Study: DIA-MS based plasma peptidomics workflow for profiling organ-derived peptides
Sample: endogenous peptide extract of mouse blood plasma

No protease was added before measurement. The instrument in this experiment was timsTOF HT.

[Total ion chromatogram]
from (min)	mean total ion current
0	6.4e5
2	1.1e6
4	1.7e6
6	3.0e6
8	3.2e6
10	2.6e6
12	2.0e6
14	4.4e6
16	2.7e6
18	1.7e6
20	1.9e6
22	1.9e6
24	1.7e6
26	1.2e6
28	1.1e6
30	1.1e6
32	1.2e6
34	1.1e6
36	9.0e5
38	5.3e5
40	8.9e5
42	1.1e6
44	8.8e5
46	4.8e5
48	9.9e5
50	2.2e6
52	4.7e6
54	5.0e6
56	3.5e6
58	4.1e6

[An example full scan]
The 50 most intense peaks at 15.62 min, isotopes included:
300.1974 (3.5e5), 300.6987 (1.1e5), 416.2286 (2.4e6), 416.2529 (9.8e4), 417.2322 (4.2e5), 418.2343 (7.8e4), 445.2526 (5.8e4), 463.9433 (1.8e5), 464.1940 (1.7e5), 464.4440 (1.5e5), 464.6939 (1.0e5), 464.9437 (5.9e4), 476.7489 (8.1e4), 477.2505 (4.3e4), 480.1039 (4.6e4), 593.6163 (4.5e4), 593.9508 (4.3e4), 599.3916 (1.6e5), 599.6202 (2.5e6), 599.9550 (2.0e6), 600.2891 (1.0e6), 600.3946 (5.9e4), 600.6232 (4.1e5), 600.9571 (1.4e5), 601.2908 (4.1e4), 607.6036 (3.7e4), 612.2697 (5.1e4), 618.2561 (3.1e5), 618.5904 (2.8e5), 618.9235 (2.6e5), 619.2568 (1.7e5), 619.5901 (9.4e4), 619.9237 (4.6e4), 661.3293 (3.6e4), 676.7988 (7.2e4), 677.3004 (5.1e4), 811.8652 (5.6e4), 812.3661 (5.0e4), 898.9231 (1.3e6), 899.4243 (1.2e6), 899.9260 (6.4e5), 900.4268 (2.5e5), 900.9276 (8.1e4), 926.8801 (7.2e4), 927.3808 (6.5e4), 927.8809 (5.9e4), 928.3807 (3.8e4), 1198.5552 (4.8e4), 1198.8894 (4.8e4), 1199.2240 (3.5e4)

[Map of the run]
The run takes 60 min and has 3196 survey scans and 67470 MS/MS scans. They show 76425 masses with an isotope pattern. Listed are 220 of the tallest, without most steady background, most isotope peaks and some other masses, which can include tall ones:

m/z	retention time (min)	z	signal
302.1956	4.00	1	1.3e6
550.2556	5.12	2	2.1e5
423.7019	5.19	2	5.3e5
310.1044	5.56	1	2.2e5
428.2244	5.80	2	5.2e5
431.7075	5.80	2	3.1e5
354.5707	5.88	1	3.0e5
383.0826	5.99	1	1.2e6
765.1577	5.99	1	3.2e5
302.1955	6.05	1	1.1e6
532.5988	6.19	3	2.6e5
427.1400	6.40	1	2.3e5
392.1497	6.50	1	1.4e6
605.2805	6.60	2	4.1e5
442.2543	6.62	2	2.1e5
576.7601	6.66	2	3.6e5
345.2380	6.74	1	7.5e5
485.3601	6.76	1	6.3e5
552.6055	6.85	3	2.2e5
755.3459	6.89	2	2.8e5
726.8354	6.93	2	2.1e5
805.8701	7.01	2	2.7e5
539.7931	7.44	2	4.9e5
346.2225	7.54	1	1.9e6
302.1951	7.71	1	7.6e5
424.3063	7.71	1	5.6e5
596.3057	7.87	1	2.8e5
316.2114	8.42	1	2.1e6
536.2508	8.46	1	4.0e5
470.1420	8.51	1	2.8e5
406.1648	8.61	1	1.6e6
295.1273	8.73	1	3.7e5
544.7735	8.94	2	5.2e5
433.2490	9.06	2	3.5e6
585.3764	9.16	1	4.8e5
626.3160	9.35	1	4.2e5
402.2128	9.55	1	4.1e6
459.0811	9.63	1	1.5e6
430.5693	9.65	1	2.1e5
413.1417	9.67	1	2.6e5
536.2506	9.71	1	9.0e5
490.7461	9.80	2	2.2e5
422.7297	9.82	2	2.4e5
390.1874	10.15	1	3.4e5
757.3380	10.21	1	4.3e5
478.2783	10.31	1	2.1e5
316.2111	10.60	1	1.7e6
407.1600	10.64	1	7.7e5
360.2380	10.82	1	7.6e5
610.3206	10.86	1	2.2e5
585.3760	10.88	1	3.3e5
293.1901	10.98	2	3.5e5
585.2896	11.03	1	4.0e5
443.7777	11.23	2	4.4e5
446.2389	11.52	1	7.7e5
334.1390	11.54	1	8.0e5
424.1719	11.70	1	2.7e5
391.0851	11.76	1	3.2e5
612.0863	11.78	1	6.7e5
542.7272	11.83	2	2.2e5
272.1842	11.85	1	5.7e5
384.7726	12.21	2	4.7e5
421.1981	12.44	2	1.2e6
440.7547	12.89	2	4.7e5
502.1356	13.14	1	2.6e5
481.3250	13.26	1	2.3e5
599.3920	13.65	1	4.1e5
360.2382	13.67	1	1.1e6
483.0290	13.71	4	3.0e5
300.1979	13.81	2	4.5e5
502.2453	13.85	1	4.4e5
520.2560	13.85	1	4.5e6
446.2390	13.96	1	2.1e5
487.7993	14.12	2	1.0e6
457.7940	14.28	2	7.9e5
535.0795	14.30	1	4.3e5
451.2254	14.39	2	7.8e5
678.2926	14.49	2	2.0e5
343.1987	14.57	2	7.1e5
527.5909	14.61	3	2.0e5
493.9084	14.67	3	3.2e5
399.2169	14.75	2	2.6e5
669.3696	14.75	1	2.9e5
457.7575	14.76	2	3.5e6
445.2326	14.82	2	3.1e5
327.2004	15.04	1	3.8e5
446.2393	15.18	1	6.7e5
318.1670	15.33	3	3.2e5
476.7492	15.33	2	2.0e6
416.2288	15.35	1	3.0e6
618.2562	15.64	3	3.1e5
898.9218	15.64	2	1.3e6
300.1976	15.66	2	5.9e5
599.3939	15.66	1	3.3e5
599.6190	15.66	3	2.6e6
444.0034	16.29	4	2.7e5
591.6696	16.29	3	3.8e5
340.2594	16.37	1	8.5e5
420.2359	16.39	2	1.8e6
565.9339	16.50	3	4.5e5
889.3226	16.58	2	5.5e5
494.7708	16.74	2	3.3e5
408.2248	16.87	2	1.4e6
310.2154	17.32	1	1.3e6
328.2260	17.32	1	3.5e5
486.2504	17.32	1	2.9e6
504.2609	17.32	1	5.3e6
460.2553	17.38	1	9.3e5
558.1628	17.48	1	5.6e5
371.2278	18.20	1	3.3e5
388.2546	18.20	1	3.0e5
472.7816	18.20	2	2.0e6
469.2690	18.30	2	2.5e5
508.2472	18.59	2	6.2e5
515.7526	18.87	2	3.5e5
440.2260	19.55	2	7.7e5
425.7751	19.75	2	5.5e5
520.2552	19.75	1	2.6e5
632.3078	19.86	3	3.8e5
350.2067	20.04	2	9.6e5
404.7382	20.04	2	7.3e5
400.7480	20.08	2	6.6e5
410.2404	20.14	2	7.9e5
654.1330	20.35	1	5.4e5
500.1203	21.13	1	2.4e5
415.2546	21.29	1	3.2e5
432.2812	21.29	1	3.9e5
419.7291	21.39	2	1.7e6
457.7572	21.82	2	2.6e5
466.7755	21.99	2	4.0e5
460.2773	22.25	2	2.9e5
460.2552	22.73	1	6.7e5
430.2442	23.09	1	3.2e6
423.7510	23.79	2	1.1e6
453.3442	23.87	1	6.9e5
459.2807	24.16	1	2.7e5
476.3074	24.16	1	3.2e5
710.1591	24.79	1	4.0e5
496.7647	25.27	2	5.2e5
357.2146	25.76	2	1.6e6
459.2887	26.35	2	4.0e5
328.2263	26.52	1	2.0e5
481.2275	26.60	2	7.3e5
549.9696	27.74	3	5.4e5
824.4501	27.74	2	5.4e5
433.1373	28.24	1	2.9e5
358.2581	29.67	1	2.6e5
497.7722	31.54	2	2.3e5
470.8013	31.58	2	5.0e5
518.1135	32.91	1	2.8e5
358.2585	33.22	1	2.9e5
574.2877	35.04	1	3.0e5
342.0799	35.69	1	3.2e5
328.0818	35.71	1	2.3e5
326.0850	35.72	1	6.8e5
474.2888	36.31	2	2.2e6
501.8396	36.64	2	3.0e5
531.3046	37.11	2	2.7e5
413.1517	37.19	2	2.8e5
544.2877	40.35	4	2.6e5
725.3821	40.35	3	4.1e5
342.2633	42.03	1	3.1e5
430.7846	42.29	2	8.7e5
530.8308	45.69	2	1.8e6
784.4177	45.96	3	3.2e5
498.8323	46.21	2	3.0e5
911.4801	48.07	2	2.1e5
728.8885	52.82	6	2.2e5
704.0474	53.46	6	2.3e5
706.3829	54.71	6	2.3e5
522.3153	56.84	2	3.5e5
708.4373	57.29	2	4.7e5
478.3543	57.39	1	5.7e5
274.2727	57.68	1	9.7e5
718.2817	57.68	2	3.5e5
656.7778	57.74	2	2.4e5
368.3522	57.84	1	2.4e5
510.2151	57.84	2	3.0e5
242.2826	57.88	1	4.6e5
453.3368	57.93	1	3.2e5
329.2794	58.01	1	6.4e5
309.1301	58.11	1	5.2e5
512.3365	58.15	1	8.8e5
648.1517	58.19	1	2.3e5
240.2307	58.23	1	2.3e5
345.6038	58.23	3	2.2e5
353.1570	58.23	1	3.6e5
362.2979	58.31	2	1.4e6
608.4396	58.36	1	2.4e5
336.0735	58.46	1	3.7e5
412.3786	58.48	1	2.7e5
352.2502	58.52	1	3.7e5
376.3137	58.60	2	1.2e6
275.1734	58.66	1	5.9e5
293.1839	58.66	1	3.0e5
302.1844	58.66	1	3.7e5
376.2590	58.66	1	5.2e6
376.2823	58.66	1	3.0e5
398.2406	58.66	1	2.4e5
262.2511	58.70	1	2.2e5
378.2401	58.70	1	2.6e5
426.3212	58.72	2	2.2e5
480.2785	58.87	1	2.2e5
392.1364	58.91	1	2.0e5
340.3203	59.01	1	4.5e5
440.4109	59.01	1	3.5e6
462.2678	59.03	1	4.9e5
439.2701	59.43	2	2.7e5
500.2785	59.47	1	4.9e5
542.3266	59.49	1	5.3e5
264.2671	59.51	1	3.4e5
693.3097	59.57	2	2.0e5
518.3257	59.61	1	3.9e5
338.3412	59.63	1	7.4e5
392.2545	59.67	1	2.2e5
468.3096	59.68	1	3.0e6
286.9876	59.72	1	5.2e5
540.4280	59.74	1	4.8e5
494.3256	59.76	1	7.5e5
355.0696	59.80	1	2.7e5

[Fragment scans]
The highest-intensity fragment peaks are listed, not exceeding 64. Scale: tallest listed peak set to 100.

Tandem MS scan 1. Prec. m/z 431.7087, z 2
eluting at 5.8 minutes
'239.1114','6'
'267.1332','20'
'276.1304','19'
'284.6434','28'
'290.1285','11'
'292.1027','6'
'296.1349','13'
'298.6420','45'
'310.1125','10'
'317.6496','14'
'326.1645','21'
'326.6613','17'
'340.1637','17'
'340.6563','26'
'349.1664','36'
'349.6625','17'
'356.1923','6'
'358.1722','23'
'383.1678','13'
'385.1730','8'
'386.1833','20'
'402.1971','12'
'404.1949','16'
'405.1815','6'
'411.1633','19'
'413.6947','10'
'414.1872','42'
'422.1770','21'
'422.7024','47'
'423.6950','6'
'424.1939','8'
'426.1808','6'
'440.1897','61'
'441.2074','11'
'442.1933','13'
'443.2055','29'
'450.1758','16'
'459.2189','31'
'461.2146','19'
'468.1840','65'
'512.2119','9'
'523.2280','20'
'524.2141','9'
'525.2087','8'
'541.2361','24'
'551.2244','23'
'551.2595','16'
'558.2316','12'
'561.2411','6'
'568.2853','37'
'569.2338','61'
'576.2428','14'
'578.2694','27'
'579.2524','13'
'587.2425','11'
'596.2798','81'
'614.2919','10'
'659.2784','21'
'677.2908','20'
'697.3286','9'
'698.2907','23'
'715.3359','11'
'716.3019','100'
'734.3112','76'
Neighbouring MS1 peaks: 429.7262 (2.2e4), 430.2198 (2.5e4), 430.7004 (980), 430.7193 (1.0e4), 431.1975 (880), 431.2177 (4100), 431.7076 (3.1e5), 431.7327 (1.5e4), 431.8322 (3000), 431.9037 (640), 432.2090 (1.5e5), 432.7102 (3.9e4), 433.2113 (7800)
Possible sequences: {"KGTDGHTF": 0.99}
Protein: Ectonucleoside triphosphate diphosphohydrolase 5 (Entpd5, Q9WUZ9)
What each peak is: {"y2": 267.1332, "y3": 404.1949, "y4": 461.2146, "y5": 576.2428, "y6": 677.2908, "y7": 734.3112, "b4": 402.1971, "b5": 459.2189, "b6": 596.2798, "b6++": 298.6420, "b7": 697.3286, "b7++": 349.1664, "y3-H2O": 386.1833, "y4-H2O": 443.2055, "y5-H2O": 558.2316, "y6-H2O": 659.2784, "y7-H2O": 716.3019, "b4-NH3": 385.1730, "b5-H2O": 441.2074, "b5-NH3": 442.1933, "b6-H2O": 578.2694, "b6-NH3": 579.2524, "b6-NH3++": 290.1285, "b7-H2O++": 340.1637, "b7-NH3++": 340.6563, "a6": 568.2853, "parent-H2O++": 422.7024, "GHT internal": 296.1349, "DGH internal": 310.1125, "TDGH internal": 411.1633}

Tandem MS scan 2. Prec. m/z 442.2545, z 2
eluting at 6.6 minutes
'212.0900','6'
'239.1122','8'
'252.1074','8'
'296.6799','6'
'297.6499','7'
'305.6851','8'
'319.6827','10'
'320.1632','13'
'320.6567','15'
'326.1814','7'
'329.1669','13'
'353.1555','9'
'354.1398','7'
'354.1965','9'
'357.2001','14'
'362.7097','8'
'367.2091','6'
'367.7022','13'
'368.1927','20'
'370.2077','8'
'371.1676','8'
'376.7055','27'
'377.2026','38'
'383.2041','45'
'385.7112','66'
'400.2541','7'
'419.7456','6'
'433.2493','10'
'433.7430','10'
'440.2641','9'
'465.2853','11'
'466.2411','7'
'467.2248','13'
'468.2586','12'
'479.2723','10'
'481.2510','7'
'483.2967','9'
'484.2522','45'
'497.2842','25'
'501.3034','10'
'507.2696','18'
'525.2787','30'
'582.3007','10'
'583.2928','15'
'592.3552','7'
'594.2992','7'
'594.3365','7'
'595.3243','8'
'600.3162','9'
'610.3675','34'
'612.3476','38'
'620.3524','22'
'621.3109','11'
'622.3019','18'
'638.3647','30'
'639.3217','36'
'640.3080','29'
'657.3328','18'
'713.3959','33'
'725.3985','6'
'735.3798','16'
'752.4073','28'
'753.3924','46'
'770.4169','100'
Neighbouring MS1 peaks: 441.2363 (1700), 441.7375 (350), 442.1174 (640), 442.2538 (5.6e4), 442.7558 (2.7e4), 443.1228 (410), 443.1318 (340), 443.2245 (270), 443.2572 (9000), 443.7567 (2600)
Possible sequences: {"LGTKTHNL": 0.99}
Protein: Uridine phosphorylase 2 (Upp2, Q8CGR7)
What each peak is: {"y3": 383.2041, "y4": 484.2522, "y5": 612.3476, "y6": 713.3959, "y6++": 357.2001, "y7": 770.4169, "y7++": 385.7112, "b4": 400.2541, "b5": 501.3034, "b6": 638.3647, "b6++": 319.6827, "b7": 752.4073, "b7++": 376.7055, "y4-H2O": 466.2411, "y4-NH3": 467.2248, "y5-H2O": 594.3365, "y5-NH3": 595.3243, "y7-NH3": 753.3924, "y7-NH3++": 377.2026, "b5-H2O": 483.2967, "b6-H2O": 620.3524, "b7-NH3": 735.3798, "b7-H2O++": 367.7022, "b7-NH3++": 368.1927, "a6": 610.3675, "parent-H2O++": 433.2493, "parent-NH3++": 433.7430, "TH internal": 239.1122, "HN internal": 252.1074, "THN internal": 353.1555, "KTH internal": 367.2091, "TKTH internal": 468.2586, "KTHN internal": 481.2510}

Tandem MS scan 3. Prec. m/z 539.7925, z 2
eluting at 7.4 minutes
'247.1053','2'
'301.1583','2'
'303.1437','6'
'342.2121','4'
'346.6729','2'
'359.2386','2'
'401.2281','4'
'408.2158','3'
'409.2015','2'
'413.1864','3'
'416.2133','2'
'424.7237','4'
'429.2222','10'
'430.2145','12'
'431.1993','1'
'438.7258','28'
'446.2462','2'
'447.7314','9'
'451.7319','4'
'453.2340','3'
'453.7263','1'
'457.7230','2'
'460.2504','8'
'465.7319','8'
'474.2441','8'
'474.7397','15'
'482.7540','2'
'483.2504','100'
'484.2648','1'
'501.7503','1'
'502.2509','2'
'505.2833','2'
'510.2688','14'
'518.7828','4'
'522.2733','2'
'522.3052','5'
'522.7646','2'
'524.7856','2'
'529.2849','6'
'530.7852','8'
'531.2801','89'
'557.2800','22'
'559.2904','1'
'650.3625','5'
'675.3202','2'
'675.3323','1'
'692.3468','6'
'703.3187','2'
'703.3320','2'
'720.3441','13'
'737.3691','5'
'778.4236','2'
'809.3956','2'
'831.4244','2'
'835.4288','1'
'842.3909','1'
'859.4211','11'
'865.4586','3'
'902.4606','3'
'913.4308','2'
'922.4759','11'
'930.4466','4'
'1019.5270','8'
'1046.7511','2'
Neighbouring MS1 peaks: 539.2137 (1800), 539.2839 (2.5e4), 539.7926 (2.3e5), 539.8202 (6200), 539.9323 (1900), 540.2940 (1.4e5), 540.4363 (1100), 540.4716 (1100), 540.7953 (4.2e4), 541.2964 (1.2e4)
Possible sequences: {"RGSQQYRAL": 0.99}
Protein: Tubulin beta-5 chain (Tubb5, P99024) (or a close relative)
What each peak is: {"y3": 359.2386, "y4": 522.3052, "y5": 650.3625, "y6": 778.4236, "y7": 865.4586, "y8": 922.4759, "b3": 301.1583, "b4": 429.2222, "b5": 557.2800, "b6": 720.3441, "b7++": 438.7258, "b8++": 474.2441, "y3-NH3": 342.2121, "y4-NH3": 505.2833, "b6-NH3": 703.3187, "b7-NH3": 859.4211, "b7-NH3++": 430.2145, "b8-NH3": 930.4466, "b8-NH3++": 465.7319, "a4": 401.2281, "a5": 529.2849, "a6": 692.3468, "parent-H2O++": 530.7852, "parent-NH3++": 531.2801}

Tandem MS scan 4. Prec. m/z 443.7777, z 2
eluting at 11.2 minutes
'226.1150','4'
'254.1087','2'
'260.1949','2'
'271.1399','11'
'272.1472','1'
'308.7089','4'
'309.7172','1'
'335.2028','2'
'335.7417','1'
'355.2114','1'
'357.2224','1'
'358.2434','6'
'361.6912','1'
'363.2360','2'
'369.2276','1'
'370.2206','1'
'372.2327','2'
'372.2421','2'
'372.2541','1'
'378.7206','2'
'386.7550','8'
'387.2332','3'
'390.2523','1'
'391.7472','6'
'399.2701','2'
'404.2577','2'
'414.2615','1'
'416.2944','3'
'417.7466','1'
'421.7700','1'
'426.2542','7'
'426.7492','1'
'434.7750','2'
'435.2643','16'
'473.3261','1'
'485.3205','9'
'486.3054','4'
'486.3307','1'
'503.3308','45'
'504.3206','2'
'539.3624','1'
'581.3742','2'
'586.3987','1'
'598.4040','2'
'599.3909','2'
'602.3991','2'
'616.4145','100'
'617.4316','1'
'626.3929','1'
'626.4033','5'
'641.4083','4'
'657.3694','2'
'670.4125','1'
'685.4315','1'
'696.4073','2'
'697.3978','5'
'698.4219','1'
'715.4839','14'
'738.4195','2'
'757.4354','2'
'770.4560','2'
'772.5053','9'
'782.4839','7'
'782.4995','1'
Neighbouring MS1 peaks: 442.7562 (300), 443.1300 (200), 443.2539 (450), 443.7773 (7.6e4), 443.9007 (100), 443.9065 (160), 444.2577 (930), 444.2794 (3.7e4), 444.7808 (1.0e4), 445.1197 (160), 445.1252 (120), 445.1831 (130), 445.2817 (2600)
Possible sequences: {"NGVLSRKL": 0.99}
Protein: Phenylalanine-4-hydroxylase (Pah, P16331)
What each peak is: {"y2": 260.1949, "y3": 416.2944, "y4": 503.3308, "y5": 616.4145, "y5++": 308.7089, "y6": 715.4839, "y6++": 358.2434, "y7": 772.5053, "y7++": 386.7550, "b3": 271.1399, "y3-NH3": 399.2701, "y4-H2O": 485.3205, "y4-NH3": 486.3054, "y5-H2O": 598.4040, "y5-NH3": 599.3909, "b3-NH3": 254.1087, "b7-NH3": 738.4195, "b7-H2O++": 369.2276, "parent-H2O++": 434.7750, "parent-NH3++": 435.2643, "LSR internal": 357.2224, "SRK internal": 372.2327}

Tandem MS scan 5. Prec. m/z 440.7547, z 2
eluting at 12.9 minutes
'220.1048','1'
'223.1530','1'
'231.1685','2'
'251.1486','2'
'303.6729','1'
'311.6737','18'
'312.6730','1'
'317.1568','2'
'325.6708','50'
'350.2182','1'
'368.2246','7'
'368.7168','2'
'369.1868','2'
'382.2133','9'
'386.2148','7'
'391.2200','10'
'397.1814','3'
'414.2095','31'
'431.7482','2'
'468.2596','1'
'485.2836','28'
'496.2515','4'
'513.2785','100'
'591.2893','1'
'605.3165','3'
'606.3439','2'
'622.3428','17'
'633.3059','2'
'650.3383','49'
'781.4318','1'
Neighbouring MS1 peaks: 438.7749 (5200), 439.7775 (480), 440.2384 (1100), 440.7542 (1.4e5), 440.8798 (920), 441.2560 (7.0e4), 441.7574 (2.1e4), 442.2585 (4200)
Possible sequences: {"RGAEVHLV": 0.98}
Protein: Carbamoyl-phosphate synthase [ammonia], mitochondrial (Cps1, Q8C196)
What each peak is: {"y2": 231.1685, "y3": 368.2246, "b4": 414.2095, "b5": 513.2785, "b6": 650.3383, "b6++": 325.6708, "b7++": 382.2133, "y3-H2O": 350.2182, "b4-NH3": 397.1814, "b5-NH3": 496.2515, "b6-NH3": 633.3059, "b6-NH3++": 317.1568, "a4": 386.2148, "a5": 485.2836, "a6": 622.3428, "parent-H2O++": 431.7482, "HL-CO internal": 223.1530, "HL internal": 251.1486}

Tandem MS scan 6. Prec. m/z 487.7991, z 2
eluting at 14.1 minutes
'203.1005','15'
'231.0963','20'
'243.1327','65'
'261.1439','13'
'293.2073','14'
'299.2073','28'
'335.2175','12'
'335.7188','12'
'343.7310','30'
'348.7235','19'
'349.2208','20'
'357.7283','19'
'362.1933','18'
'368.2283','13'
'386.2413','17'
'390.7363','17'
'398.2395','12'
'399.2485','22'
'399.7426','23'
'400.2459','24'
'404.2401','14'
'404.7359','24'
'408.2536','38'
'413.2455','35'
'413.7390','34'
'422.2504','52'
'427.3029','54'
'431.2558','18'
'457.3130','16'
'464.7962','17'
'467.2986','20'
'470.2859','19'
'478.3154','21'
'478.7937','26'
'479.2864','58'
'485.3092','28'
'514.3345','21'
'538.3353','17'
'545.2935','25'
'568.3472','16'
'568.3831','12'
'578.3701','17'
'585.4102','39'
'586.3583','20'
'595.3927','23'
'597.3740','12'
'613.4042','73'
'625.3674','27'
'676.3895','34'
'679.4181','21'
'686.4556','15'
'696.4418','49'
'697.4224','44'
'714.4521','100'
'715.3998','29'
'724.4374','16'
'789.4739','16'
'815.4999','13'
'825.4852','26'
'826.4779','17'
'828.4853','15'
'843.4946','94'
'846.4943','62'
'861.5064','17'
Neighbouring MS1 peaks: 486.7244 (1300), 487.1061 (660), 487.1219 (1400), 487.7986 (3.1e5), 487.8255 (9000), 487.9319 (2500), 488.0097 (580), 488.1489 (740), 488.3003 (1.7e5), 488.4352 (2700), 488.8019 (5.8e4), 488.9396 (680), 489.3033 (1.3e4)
Possible sequences: {"KGIKSVTEL": 0.99}
Protein: Fatty acid-binding protein, liver (Fabp1, P12710)
What each peak is: {"y2": 261.1439, "y3": 362.1933, "y6": 676.3895, "y7": 789.4739, "y8": 846.4943, "b3": 299.2073, "b4": 427.3029, "b5": 514.3345, "b6": 613.4042, "b7": 714.4521, "b7++": 357.7283, "b8": 843.4946, "b8++": 422.2504, "y2-H2O": 243.1327, "y8-H2O": 828.4853, "b6-H2O": 595.3927, "b7-H2O": 696.4418, "b7-NH3": 697.4224, "b7-H2O++": 348.7235, "b7-NH3++": 349.2208, "b8-H2O": 825.4852, "b8-H2O++": 413.2455, "b8-NH3++": 413.7390, "a6": 585.4102, "a7": 686.4556, "a8": 815.4999, "parent-H2O++": 478.7937, "parent-NH3++": 479.2864, "TE internal": 231.0963, "GIKS internal": 386.2413}

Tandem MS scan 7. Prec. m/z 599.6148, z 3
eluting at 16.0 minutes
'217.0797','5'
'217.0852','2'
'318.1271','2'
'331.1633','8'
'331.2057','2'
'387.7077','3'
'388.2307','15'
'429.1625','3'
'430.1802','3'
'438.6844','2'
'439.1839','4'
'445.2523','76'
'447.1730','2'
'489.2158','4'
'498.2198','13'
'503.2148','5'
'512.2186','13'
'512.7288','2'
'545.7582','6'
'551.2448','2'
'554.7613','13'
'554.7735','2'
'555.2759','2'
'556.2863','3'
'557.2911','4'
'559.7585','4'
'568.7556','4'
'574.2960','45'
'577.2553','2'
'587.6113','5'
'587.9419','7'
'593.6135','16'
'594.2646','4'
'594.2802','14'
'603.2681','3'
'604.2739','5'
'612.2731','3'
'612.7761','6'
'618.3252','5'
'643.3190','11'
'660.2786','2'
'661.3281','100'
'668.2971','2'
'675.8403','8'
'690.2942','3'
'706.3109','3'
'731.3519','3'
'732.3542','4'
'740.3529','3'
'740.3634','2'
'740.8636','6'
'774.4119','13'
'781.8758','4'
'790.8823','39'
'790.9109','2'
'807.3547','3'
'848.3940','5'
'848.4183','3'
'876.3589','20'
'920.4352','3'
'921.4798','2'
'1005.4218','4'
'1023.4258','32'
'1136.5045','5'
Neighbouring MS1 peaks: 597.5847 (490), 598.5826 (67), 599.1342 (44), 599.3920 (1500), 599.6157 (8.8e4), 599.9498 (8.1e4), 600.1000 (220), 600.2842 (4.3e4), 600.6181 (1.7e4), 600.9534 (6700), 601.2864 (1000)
Possible sequences: {"TDTEDKGEFLSEGGGVR": 0.99}
Protein: Fibrinogen alpha chain (Fga, E9PV24)
What each peak is: {"y3": 331.2057, "y4": 388.2307, "y5": 445.2523, "y6": 574.2960, "y7": 661.3281, "y7++": 331.1633, "y8": 774.4119, "y8++": 387.7077, "y9": 921.4798, "y12++": 618.3252, "y13++": 675.8403, "y14++": 740.3529, "y15++": 790.8823, "y16++": 848.3940, "b2": 217.0797, "b3": 318.1271, "b4": 447.1730, "b6": 690.2942, "b8": 876.3589, "b8++": 438.6844, "b9": 1023.4258, "b9++": 512.2186, "b10": 1136.5045, "b10++": 568.7556, "b11++": 612.2731, "y6-H2O": 556.2863, "y7-H2O": 643.3190, "y11-NH3++": 545.7582, "y14-H2O++": 731.3519, "y15-H2O++": 781.8758, "b4-H2O": 429.1625, "b9-H2O": 1005.4218, "b9-H2O++": 503.2148, "b10-H2O++": 559.7585, "b11-H2O++": 603.2681, "parent-H2O+++": 593.6135}

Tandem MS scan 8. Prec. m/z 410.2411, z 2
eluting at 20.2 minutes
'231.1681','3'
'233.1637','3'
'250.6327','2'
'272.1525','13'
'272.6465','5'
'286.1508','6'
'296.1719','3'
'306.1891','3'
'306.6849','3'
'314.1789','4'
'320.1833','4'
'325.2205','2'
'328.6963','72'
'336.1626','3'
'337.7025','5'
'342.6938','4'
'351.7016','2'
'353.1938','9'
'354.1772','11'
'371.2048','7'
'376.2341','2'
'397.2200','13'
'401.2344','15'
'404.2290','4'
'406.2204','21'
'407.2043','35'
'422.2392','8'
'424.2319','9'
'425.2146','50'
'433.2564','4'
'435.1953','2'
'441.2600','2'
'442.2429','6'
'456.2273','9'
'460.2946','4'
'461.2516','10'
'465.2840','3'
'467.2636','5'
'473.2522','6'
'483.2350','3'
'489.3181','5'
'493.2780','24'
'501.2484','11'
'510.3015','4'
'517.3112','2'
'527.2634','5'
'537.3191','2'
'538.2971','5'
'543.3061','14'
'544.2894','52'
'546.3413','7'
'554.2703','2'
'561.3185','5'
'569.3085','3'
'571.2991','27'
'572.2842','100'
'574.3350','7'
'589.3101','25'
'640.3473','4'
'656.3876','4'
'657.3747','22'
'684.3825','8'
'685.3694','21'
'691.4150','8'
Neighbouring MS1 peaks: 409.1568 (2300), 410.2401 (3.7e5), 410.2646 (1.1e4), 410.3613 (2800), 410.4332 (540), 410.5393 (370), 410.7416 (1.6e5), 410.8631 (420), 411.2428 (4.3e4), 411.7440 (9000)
Possible sequences: {"QGGKAFIV": 0.95}
Protein: Glutathione S-transferase P 2 (Gstp2, P46425) (or a close relative)
What each peak is: {"y2": 231.1681, "y7": 691.4150, "b4": 371.2048, "b5": 442.2429, "b6": 589.3101, "b7++": 351.7016, "b4-H2O": 353.1938, "b4-NH3": 354.1772, "b5-H2O": 424.2319, "b5-NH3": 425.2146, "b6-H2O": 571.2991, "b6-NH3": 572.2842, "b6-H2O++": 286.1508, "b7-H2O": 684.3825, "b7-NH3": 685.3694, "b7-H2O++": 342.6938, "a6": 561.3185, "parent-H2O++": 401.2344, "GKAF internal": 404.2290, "KAFI internal": 460.2946}

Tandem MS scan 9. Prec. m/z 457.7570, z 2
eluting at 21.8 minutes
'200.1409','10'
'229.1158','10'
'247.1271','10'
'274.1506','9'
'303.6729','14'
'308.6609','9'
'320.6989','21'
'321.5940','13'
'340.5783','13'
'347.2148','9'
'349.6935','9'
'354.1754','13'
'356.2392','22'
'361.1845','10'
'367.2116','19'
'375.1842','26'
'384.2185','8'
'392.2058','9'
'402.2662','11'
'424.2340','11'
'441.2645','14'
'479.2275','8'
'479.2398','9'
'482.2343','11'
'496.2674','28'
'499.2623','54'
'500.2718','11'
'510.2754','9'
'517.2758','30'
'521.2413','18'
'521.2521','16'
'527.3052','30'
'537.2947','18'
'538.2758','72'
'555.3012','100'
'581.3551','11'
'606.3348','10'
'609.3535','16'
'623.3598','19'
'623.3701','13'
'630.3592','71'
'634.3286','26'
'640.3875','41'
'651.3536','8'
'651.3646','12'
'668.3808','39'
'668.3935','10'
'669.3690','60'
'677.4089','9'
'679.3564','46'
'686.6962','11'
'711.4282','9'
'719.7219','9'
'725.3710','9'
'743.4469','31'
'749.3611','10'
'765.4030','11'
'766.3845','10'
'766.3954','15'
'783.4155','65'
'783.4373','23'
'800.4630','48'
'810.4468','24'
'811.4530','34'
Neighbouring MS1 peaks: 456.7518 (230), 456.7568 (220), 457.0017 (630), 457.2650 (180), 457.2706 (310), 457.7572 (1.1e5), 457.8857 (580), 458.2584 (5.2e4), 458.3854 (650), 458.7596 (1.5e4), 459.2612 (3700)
Possible sequences: {"NGIRNIDL": 0.99}
Protein: E3 ubiquitin-protein ligase MARCHF6 (Marchf6, Q6ZQ89)
What each peak is: {"y2": 247.1271, "y5": 630.3592, "y6": 743.4469, "y7": 800.4630, "b4": 441.2645, "b5": 555.3012, "b6": 668.3808, "b7": 783.4155, "b7++": 392.2058, "y2-H2O": 229.1158, "y7-NH3": 783.4373, "b4-NH3": 424.2340, "b5-H2O": 537.2947, "b5-NH3": 538.2758, "b6-NH3": 651.3536, "b7-H2O": 765.4030, "b7-NH3": 766.3845, "a5": 527.3052, "a6": 640.3875, "RNID internal": 499.2623}

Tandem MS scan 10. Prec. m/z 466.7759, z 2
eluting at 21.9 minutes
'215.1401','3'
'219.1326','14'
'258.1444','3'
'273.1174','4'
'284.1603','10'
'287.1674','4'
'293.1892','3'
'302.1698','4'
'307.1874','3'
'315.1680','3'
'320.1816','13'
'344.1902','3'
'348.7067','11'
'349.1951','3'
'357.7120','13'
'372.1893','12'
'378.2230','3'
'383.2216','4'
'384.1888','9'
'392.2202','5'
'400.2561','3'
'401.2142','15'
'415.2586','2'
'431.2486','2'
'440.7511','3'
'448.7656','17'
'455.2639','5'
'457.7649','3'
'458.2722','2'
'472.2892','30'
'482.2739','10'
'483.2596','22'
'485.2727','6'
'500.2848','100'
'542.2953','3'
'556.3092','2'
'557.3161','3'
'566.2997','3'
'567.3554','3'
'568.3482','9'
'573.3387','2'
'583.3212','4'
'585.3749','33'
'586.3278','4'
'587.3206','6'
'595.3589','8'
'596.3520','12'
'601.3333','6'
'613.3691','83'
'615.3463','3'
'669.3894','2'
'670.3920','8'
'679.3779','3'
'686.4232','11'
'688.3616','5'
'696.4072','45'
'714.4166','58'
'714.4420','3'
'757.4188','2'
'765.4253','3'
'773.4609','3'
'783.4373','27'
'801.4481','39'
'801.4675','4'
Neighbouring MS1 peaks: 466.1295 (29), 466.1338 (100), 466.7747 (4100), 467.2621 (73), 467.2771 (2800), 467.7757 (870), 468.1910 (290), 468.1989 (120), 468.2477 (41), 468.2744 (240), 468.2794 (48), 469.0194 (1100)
Possible sequences: {"KGTNVITSL": 0.99}
Protein: Cytochrome P450 2C50 (Cyp2c50, Q91X77)
What each peak is: {"y2": 219.1326, "y3": 320.1816, "b3": 287.1674, "b4": 401.2142, "b5": 500.2848, "b6": 613.3691, "b6++": 307.1874, "b7": 714.4166, "b7++": 357.7120, "b8": 801.4481, "y3-H2O": 302.1698, "y4-H2O": 415.2586, "b4-NH3": 384.1888, "b5-H2O": 482.2739, "b5-NH3": 483.2596, "b6-H2O": 595.3589, "b7-H2O": 696.4072, "b7-H2O++": 348.7067, "b7-NH3++": 349.1951, "b8-H2O": 783.4373, "b8-H2O++": 392.2202, "a5": 472.2892, "a6": 585.3749, "a7": 686.4232, "parent-H2O++": 457.7649, "IT internal": 215.1401, "GTN internal": 273.1174, "TNV internal": 315.1680, "GTNV internal": 372.1893}

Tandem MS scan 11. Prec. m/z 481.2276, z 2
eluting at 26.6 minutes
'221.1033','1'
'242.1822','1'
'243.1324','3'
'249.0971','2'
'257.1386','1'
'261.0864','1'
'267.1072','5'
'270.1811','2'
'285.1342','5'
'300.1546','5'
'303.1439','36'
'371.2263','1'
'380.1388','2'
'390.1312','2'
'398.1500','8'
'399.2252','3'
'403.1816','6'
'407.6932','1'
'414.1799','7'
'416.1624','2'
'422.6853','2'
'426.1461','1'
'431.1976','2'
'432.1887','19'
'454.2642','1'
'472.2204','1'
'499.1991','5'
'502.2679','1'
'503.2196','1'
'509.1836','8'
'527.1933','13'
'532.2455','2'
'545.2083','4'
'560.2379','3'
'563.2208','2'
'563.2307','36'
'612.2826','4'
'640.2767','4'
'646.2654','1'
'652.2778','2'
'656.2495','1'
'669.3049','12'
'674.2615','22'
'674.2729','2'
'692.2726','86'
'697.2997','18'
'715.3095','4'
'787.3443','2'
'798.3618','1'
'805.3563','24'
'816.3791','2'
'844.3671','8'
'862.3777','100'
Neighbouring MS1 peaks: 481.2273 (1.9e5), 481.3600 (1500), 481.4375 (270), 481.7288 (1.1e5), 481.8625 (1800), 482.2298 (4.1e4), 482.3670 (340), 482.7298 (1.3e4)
Possible sequences: {"VGIEMEHF": 0.99}
Protein: Tyrosine aminotransferase (Tat, Q8QZR1)
What each peak is: {"y2": 303.1439, "y3": 432.1887, "y4": 563.2307, "y5": 692.2726, "y6": 805.3563, "y6++": 403.1816, "y7": 862.3777, "b3": 270.1811, "b4": 399.2252, "y2-H2O": 285.1342, "y3-H2O": 414.1799, "y5-H2O": 674.2615, "y6-H2O": 787.3443, "y7-H2O": 844.3671, "y7-H2O++": 422.6853, "a4": 371.2263, "parent-H2O++": 472.2204, "IE internal": 243.1324, "EH-H2O internal": 249.0971, "EH internal": 267.1072, "GIE internal": 300.1546, "MEH-H2O internal": 380.1388, "EME internal": 390.1312, "MEH internal": 398.1500, "GIEM internal": 431.1976, "IEME internal": 503.2196, "EMEH internal": 527.1933}

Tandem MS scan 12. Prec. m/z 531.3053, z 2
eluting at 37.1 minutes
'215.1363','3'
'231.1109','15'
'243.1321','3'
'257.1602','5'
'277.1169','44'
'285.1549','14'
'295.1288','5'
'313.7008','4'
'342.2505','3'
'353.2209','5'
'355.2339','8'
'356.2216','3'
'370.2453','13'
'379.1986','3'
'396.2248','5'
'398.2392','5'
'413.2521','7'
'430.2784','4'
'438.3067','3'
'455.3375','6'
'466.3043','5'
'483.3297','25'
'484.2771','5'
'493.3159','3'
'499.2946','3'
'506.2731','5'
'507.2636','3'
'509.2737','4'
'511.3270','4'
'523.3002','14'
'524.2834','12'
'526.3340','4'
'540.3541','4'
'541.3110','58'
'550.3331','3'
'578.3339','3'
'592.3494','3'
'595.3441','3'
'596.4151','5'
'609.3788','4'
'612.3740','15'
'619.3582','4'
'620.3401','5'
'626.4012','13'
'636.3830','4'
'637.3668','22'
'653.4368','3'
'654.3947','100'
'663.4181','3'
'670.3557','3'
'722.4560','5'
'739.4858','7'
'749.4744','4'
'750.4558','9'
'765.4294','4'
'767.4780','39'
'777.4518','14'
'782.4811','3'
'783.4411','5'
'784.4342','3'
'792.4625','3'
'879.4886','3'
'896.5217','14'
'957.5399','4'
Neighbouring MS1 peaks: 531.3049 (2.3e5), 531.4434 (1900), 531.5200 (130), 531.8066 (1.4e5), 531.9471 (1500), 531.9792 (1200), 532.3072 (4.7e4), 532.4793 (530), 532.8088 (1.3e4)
Possible sequences: {"NGIKQLLEF": 0.99}
Protein: Peroxisomal 2,4-dienoyl-CoA reductase [(3E)-enoyl-CoA-producing] (Decr2, Q9WV68)
What each peak is: {"y2": 295.1288, "y6": 777.4518, "b3": 285.1549, "b4": 413.2521, "b5": 541.3110, "b6": 654.3947, "b7": 767.4780, "b8": 896.5217, "y2-H2O": 277.1169, "b4-NH3": 396.2248, "b5-H2O": 523.3002, "b5-NH3": 524.2834, "b6-H2O": 636.3830, "b6-NH3": 637.3668, "b7-H2O": 749.4744, "b7-NH3": 750.4558, "b8-NH3": 879.4886, "a3": 257.1602, "a6": 626.4012, "a7": 739.4858, "LE internal": 243.1321, "QLL internal": 355.2339, "LLE internal": 356.2216, "IKQ internal": 370.2453, "IKQL internal": 483.3297, "QLLE internal": 484.2771}

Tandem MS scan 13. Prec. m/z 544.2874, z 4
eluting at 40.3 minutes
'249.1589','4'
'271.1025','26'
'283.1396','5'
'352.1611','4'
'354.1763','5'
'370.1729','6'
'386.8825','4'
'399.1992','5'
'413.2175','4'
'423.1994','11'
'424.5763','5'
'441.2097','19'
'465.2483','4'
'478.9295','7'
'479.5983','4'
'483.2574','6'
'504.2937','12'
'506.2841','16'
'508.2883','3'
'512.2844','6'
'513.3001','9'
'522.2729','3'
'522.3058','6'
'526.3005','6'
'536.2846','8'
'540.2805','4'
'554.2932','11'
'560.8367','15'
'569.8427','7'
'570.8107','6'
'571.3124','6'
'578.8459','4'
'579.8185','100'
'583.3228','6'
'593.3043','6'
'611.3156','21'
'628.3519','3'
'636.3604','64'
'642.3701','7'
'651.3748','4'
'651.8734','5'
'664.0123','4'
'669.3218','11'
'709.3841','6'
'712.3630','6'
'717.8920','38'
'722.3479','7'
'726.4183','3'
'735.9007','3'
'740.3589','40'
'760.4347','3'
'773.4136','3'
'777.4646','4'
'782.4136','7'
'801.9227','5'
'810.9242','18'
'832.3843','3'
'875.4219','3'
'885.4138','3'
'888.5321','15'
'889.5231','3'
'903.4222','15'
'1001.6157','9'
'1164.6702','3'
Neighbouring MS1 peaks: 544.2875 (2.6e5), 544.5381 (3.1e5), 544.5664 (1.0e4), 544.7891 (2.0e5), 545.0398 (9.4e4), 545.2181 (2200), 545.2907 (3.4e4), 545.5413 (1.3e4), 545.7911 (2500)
Possible sequences: {"APQGSLGEYLFERLTLKHD": 0.98}
Protein: Ferritin light chain 1 (Ftl1, P29391)
What each peak is: {"y2": 271.1025, "y3": 399.1992, "y4": 512.2844, "y6": 726.4183, "y8++": 506.2841, "y9++": 579.8185, "y9+++": 386.8825, "y10++": 636.3604, "y10+++": 424.5763, "y11++": 717.8920, "y11+++": 478.9295, "y12++": 782.4136, "y13++": 810.9242, "b4": 354.1763, "b5": 441.2097, "b6": 554.2932, "b7": 611.3156, "b8": 740.3589, "b9": 903.4222, "y6-NH3": 709.3841, "y9-H2O++": 570.8107, "y12-H2O++": 773.4136, "y13-H2O++": 801.9227, "b5-H2O": 423.1994, "b6-H2O": 536.2846, "b7-H2O": 593.3043, "b8-H2O": 722.3479, "b9-H2O": 885.4138, "a5": 413.2175, "a6": 526.3005, "a7": 583.3228, "a8": 712.3630, "a9": 875.4219, "PQG internal": 283.1396, "PQGS internal": 370.1729, "PQGSL internal": 483.2574, "PQGSLG internal": 540.2805, "y9-H2O++ 13C": 571.3124}

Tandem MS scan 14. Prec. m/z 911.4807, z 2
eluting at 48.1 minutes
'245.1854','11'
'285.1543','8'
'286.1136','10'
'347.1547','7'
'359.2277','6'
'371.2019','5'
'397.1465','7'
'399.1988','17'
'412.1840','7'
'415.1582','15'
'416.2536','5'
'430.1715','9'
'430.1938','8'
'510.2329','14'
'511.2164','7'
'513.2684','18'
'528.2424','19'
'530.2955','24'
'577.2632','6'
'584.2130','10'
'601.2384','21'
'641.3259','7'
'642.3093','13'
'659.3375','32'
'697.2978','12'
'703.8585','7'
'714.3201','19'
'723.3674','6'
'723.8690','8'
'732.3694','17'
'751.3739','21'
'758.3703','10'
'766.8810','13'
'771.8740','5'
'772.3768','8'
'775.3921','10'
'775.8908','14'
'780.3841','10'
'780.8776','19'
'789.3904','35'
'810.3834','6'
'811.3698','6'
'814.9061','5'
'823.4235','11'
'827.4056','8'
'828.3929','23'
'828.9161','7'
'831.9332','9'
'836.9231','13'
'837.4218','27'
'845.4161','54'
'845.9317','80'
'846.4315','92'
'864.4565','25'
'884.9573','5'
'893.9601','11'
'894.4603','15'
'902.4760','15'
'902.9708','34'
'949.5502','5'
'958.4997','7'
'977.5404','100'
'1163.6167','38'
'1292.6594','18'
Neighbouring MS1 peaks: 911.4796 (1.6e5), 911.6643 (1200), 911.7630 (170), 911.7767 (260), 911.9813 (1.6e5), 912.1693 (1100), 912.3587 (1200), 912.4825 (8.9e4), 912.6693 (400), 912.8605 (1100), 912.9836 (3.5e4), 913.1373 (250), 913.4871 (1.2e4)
Possible sequences: {"SSATTFRLLWENGNLL": 0.99}
Protein: Complement C3 (C3, P01027)
What each peak is: {"y2": 245.1854, "y3": 359.2277, "y4": 416.2536, "y5": 530.2955, "y6": 659.3375, "y7": 845.4161, "y8": 958.4997, "b4": 347.1547, "b7": 751.3739, "b8": 864.4565, "b9": 977.5404, "b10": 1163.6167, "b11": 1292.6594, "b12++": 703.8585, "b13++": 732.3694, "b14++": 789.3904, "b15++": 845.9317, "y5-NH3": 513.2684, "y6-H2O": 641.3259, "y6-NH3": 642.3093, "y7-H2O": 827.4056, "y7-NH3": 828.3929, "b5-H2O": 430.1938, "b6-H2O": 577.2632, "b13-H2O++": 723.3674, "b14-H2O++": 780.3841, "b14-NH3++": 780.8776, "b15-H2O++": 836.9231, "b15-NH3++": 837.4218, "a9": 949.5502, "parent-H2O++": 902.4760, "parent-NH3++": 902.9708, "GNL internal": 285.1543, "NGN internal": 286.1136, "NGNL internal": 399.1988, "ENGN internal": 415.1582, "WEN internal": 430.1715, "b13-H2O++ 13C": 723.8690, "b15++ 13C": 846.4315}

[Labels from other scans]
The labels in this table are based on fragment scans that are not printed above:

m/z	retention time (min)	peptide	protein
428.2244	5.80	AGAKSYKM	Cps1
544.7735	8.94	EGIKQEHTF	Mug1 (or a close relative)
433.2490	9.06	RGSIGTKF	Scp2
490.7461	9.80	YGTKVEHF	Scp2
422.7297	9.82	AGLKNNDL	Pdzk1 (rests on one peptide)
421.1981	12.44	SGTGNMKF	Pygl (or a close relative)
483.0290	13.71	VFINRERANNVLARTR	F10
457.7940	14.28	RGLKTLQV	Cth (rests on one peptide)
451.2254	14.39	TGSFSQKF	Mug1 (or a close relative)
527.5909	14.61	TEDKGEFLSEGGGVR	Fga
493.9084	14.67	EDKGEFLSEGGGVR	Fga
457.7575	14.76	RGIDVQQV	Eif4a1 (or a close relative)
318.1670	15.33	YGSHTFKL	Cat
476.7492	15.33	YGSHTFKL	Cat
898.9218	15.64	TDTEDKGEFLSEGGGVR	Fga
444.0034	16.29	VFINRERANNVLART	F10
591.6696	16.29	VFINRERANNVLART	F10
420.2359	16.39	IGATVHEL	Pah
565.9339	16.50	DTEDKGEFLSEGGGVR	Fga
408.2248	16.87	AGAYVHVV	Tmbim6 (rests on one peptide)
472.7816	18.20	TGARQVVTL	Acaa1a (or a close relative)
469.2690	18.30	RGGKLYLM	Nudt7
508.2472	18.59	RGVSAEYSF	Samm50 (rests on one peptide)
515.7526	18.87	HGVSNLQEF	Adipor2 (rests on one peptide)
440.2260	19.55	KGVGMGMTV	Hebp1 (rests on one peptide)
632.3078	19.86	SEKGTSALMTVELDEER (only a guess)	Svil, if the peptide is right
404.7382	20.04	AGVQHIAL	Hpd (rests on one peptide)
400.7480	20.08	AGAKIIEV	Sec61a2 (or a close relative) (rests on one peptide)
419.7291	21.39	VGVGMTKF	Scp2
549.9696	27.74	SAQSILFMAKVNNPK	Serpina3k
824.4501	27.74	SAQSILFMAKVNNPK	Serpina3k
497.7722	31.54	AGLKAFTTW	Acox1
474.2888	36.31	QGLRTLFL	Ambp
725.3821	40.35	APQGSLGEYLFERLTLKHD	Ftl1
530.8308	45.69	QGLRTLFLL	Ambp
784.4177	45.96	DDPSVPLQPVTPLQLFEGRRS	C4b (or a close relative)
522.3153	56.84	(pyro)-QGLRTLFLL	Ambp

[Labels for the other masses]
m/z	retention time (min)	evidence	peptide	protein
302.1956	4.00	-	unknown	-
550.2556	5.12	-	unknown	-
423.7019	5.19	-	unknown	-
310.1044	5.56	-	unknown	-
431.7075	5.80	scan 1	KGTDGHTF	Entpd5
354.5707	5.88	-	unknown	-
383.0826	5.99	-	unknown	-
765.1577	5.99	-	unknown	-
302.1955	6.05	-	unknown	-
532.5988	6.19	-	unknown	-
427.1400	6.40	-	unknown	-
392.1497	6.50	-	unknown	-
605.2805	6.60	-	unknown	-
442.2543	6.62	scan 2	LGTKTHNL	Upp2
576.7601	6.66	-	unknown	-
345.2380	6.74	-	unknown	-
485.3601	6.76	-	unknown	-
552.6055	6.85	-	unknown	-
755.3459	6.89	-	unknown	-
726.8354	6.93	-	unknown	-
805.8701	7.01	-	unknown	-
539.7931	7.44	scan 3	RGSQQYRAL	Tubb5 (or a close relative)
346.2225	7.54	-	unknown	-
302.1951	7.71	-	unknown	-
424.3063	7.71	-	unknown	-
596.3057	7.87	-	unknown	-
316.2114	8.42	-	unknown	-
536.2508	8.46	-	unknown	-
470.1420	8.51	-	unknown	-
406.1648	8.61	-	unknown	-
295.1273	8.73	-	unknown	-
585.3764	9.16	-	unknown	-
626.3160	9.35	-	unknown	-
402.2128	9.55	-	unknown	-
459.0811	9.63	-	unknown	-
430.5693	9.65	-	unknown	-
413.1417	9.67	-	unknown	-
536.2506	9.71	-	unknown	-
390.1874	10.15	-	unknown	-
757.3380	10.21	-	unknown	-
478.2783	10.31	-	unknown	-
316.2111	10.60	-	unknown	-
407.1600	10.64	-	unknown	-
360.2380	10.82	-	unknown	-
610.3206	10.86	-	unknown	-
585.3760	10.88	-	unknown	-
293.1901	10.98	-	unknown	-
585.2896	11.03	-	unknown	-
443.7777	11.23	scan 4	NGVLSRKL	Pah
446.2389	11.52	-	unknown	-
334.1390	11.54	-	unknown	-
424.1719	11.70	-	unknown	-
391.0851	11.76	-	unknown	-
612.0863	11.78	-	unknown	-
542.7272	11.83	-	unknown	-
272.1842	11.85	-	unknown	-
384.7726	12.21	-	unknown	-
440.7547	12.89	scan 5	RGAEVHLV	Cps1
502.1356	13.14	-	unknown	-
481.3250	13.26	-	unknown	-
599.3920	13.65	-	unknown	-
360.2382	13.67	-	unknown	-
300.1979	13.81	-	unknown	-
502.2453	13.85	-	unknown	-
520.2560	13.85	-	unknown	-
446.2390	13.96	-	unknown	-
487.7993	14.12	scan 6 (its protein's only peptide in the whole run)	KGIKSVTEL	Fabp1 (rests on one peptide)
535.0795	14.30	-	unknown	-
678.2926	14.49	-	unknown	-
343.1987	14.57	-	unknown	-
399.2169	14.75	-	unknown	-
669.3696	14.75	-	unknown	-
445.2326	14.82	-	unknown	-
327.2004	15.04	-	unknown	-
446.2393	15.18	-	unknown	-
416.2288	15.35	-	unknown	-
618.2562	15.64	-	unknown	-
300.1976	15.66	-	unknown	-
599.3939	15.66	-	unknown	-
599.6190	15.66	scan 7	TDTEDKGEFLSEGGGVR	Fga
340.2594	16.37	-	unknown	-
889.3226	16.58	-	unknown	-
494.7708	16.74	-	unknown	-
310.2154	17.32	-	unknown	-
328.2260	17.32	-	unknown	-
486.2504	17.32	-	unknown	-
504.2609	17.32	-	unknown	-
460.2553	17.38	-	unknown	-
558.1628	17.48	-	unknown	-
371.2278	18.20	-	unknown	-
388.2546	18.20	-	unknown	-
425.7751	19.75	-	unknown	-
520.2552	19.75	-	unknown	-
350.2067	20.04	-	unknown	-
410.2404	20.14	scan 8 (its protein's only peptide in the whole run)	QGGKAFIV	Gstp2 (or a close relative) (rests on one peptide)
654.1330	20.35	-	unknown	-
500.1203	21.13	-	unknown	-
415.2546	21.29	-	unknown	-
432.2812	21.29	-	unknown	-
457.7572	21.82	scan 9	NGIRNIDL	Marchf6
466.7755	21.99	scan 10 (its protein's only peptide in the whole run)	KGTNVITSL	Cyp2c50 (rests on one peptide)
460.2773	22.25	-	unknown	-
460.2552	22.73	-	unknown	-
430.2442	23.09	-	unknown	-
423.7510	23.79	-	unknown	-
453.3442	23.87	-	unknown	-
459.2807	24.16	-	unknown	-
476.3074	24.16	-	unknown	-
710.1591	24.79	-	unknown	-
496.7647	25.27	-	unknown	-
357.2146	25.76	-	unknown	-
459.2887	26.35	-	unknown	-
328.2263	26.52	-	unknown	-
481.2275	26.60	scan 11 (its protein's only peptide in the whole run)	VGIEMEHF	Tat (rests on one peptide)
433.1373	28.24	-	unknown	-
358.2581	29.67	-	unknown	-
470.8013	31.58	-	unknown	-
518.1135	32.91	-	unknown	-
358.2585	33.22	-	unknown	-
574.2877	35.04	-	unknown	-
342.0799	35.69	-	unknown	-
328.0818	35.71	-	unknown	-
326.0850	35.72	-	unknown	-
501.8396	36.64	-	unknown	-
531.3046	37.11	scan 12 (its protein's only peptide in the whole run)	NGIKQLLEF	Decr2 (rests on one peptide)
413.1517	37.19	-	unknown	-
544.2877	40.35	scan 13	APQGSLGEYLFERLTLKHD	Ftl1
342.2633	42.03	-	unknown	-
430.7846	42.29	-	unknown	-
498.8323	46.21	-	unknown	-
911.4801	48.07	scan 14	SSATTFRLLWENGNLL	C3
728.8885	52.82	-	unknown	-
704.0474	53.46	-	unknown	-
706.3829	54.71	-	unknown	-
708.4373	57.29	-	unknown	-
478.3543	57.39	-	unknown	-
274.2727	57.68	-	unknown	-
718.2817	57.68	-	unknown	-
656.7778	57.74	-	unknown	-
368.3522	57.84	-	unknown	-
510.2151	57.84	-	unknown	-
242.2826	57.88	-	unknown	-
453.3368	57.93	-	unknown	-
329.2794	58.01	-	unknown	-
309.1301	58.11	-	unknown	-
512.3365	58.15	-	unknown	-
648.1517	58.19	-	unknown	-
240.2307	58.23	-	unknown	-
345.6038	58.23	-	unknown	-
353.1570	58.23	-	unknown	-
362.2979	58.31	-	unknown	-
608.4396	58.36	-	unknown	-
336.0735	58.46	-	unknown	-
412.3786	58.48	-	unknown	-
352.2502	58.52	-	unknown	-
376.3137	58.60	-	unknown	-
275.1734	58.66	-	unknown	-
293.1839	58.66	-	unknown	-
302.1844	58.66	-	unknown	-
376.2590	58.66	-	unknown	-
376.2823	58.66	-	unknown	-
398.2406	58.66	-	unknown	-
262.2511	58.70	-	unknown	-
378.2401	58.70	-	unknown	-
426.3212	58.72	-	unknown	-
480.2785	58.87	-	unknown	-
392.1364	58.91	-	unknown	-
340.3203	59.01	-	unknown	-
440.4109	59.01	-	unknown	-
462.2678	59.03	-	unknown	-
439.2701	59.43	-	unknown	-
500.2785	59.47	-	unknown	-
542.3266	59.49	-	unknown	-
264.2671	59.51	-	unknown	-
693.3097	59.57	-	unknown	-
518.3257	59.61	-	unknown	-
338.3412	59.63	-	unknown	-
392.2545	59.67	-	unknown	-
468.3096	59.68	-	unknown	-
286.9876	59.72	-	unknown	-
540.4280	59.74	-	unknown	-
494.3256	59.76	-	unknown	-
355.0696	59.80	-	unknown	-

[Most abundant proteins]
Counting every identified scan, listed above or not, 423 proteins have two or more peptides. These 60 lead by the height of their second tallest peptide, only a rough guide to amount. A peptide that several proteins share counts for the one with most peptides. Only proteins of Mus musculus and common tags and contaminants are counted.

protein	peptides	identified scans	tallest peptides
Protein AMBP (Ambp, Q07456)	4	30	2.2e6 1.8e6 5700
Sterol carrier protein 2 (Scp2, P32020)	6	27	3.5e6 1.7e6 2.2e5
Phenylalanine-4-hydroxylase (Pah, P16331)	5	13	1.8e6 1.0e6 4.4e5
Murinoglobulin-1 (Mug1, P28665)	6	15	7.8e5 5.2e5 5600
Carbamoyl-phosphate synthase [ammonia], mitochondrial (Cps1, Q8C196)	4	8	5.2e5 4.7e5 1.3e4
Fibrinogen alpha chain (Fga, E9PV24)	92	246	2.6e6 4.5e5 3.2e5
Coagulation factor X (F10, O88947)	5	16	3.8e5 3.0e5 1.9e4
3-ketoacyl-CoA thiolase A, peroxisomal (Acaa1a, Q921H8) (or a close relative)	2	7	2.0e6 2.0e5
Catalase (Cat, P24270)	4	25	2.0e6 1.9e5 1.6e4
Complement C4-B (C4b, P01029)	12	31	3.2e5 1.6e5 1.7e4
Prothrombin (F2, P19221)	14	36	1.7e5 1.2e5 2.6e4
Tubulin beta-5 chain (Tubb5, P99024)	16	31	4.9e5 1.2e5 5.3e4
Complement C3 (C3, P01027)	31	58	2.1e5 1.1e5 8.8e4
Delta(3,5)-Delta(2,4)-dienoyl-CoA isomerase, mitochondrial (Ech1, O35459)	3	7	1.2e5 8.9e4 0
Serine protease inhibitor A3K (Serpina3k, P07759)	30	84	5.4e5 8.5e4 3.1e4
Histone H2B type 1-C/E/G (H2bc4, Q6ZWY9) (or a close relative)	9	26	8.5e4 7.9e4 6.6e4
Albumin (Alb, P07724)	72	122	1.9e5 7.8e4 5.5e4
All-trans-retinol 13,14-reductase (Retsat, Q64FW2)	2	3	1.6e5 7.1e4
Apolipoprotein B-100 (Apob, E9Q414)	10	14	9.0e4 6.8e4 3.5e4
Uricase (Uox, P25688)	2	2	5.0e5 6.7e4
Keratin, type II cytoskeletal 6A (KRT6A, P02538, Homo sapiens), a common contaminant	7	10	6.3e4 6.3e4 6.0e4
Ferritin light chain 1 (Ftl1, P29391)	7	29	4.1e5 6.2e4 1900
Beta-globin (Hbb-bs, A8DUK4)	68	107	1.1e5 6.1e4 2.7e4
Peroxisomal coenzyme A diphosphatase NUDT7 (Nudt7, Q99P30)	2	3	2.5e5 5.8e4
Collagen alpha-1(I) chain (Col1a1, P11087)	40	55	1.5e5 5.5e4 3.9e4
Apolipoprotein A-II (Apoa2, P09813)	63	118	1.7e5 5.4e4 5.3e4
Collagen alpha-2(I) chain (Col1a2, Q01149)	31	49	1.1e5 5.4e4 5.0e4
Alpha-1-antitrypsin 1-4 (Serpina1d, Q00897)	47	113	1.6e5 5.3e4 4.3e4
Osteocalcin (Bglap, P86546) (or a close relative)	15	31	4.4e4 4.1e4 1.4e4
Hepcidin (Hamp, Q9EQ21)	15	31	7.1e4 3.8e4 2.7e4
Apolipoprotein C-I (Apoc1, P34928)	25	55	5.1e4 3.7e4 3.4e4
High mobility group protein B1 (Hmgb1, P63158)	13	18	4.9e4 3.5e4 7900
Histone H4 (H4c1, P62806)	7	17	3.9e4 3.5e4 2.6e4
Hemoglobin subunit alpha (Hba, P01942)	52	77	1.0e5 3.4e4 3.3e4
Eukaryotic initiation factor 4A-I (Eif4a1, P60843)	7	11	3.5e6 3.4e4 1.4e4
Pregnancy zone protein (Pzp, Q61838)	22	52	4.4e4 3.3e4 3.0e4
Vasopressin-neurophysin 2-copeptin (Avp, P35455)	19	43	9.2e4 3.3e4 2.9e4
Transitional endoplasmic reticulum ATPase (Vcp, Q01853)	2	5	7.5e4 3.3e4
Scaffold protein ILK (Ilk, O55222)	2	2	3.6e4 3.2e4
Integral membrane protein 2B (Itm2b, O89051)	8	16	8.7e4 3.0e4 7200
Histone H2A type 1-B (H2ac4, C0HKE1) (or a close relative)	3	11	3.2e4 2.9e4 3800
Histone H1.2 (H1-2, P15864)	10	17	2.9e4 2.8e4 1.9e4
Vimentin (Vim, P20152)	49	96	3.4e4 2.7e4 2.5e4
Very long chain fatty acid elongase 3 (Elovl3, O35949)	2	3	6.0e4 2.6e4
Alpha-2-HS-glycoprotein (Ahsg, P29699)	56	110	6.3e4 2.5e4 2.1e4
Glutamine synthetase (Glul, P15105)	3	4	5.6e4 2.5e4 2800
Keratin, type II cytoskeletal 1 (KRT1, P04264, Homo sapiens), a common contaminant	10	15	4.0e4 2.4e4 1.0e4
Complement component C8 beta chain (C8b, Q8BH35)	3	4	5.5e4 2.4e4 1.7e4
Supervillin (Svil, Q8K4L3)	3	4	3.8e5 2.3e4 5600
Malignant T-cell-amplified sequence 1 (Mcts1, Q9DB27) (or a close relative)	2	3	3.1e4 2.3e4
Mth938 domain-containing protein (Aamdc, Q8R0P4)	2	2	3.2e4 2.3e4
Thymosin beta-4 (Tmsb4x, P20065)	7	11	3.3e4 2.2e4 1.3e4
Peroxisomal acyl-coenzyme A oxidase 1 (Acox1, Q9R0H0)	4	8	2.3e5 2.2e4 3800
Keratin, type I cytoskeletal 9 (KRT9, P35527, Homo sapiens), a common contaminant	19	25	3.7e4 2.1e4 1.9e4
Synaptic vesicle membrane protein VAT-1 homolog (Vat1, Q62465)	5	8	4.6e4 2.0e4 4400
Cytochrome P450 2F2 (Cyp2f2, P33267)	2	5	2.4e4 2.0e4
Death-associated protein kinase 1 (Dapk1, Q80YE7)	2	2	2.5e4 2.0e4
Apolipoprotein A-I (Apoa1, Q00623)	45	69	3.4e4 1.8e4 1.5e4
Osteopontin (Spp1, P10923)	44	60	2.2e4 1.8e4 1.5e4
Tubulin alpha-1B chain (Tuba1b, P05213) (or a close relative)	13	31	1.7e5 1.7e4 1.2e4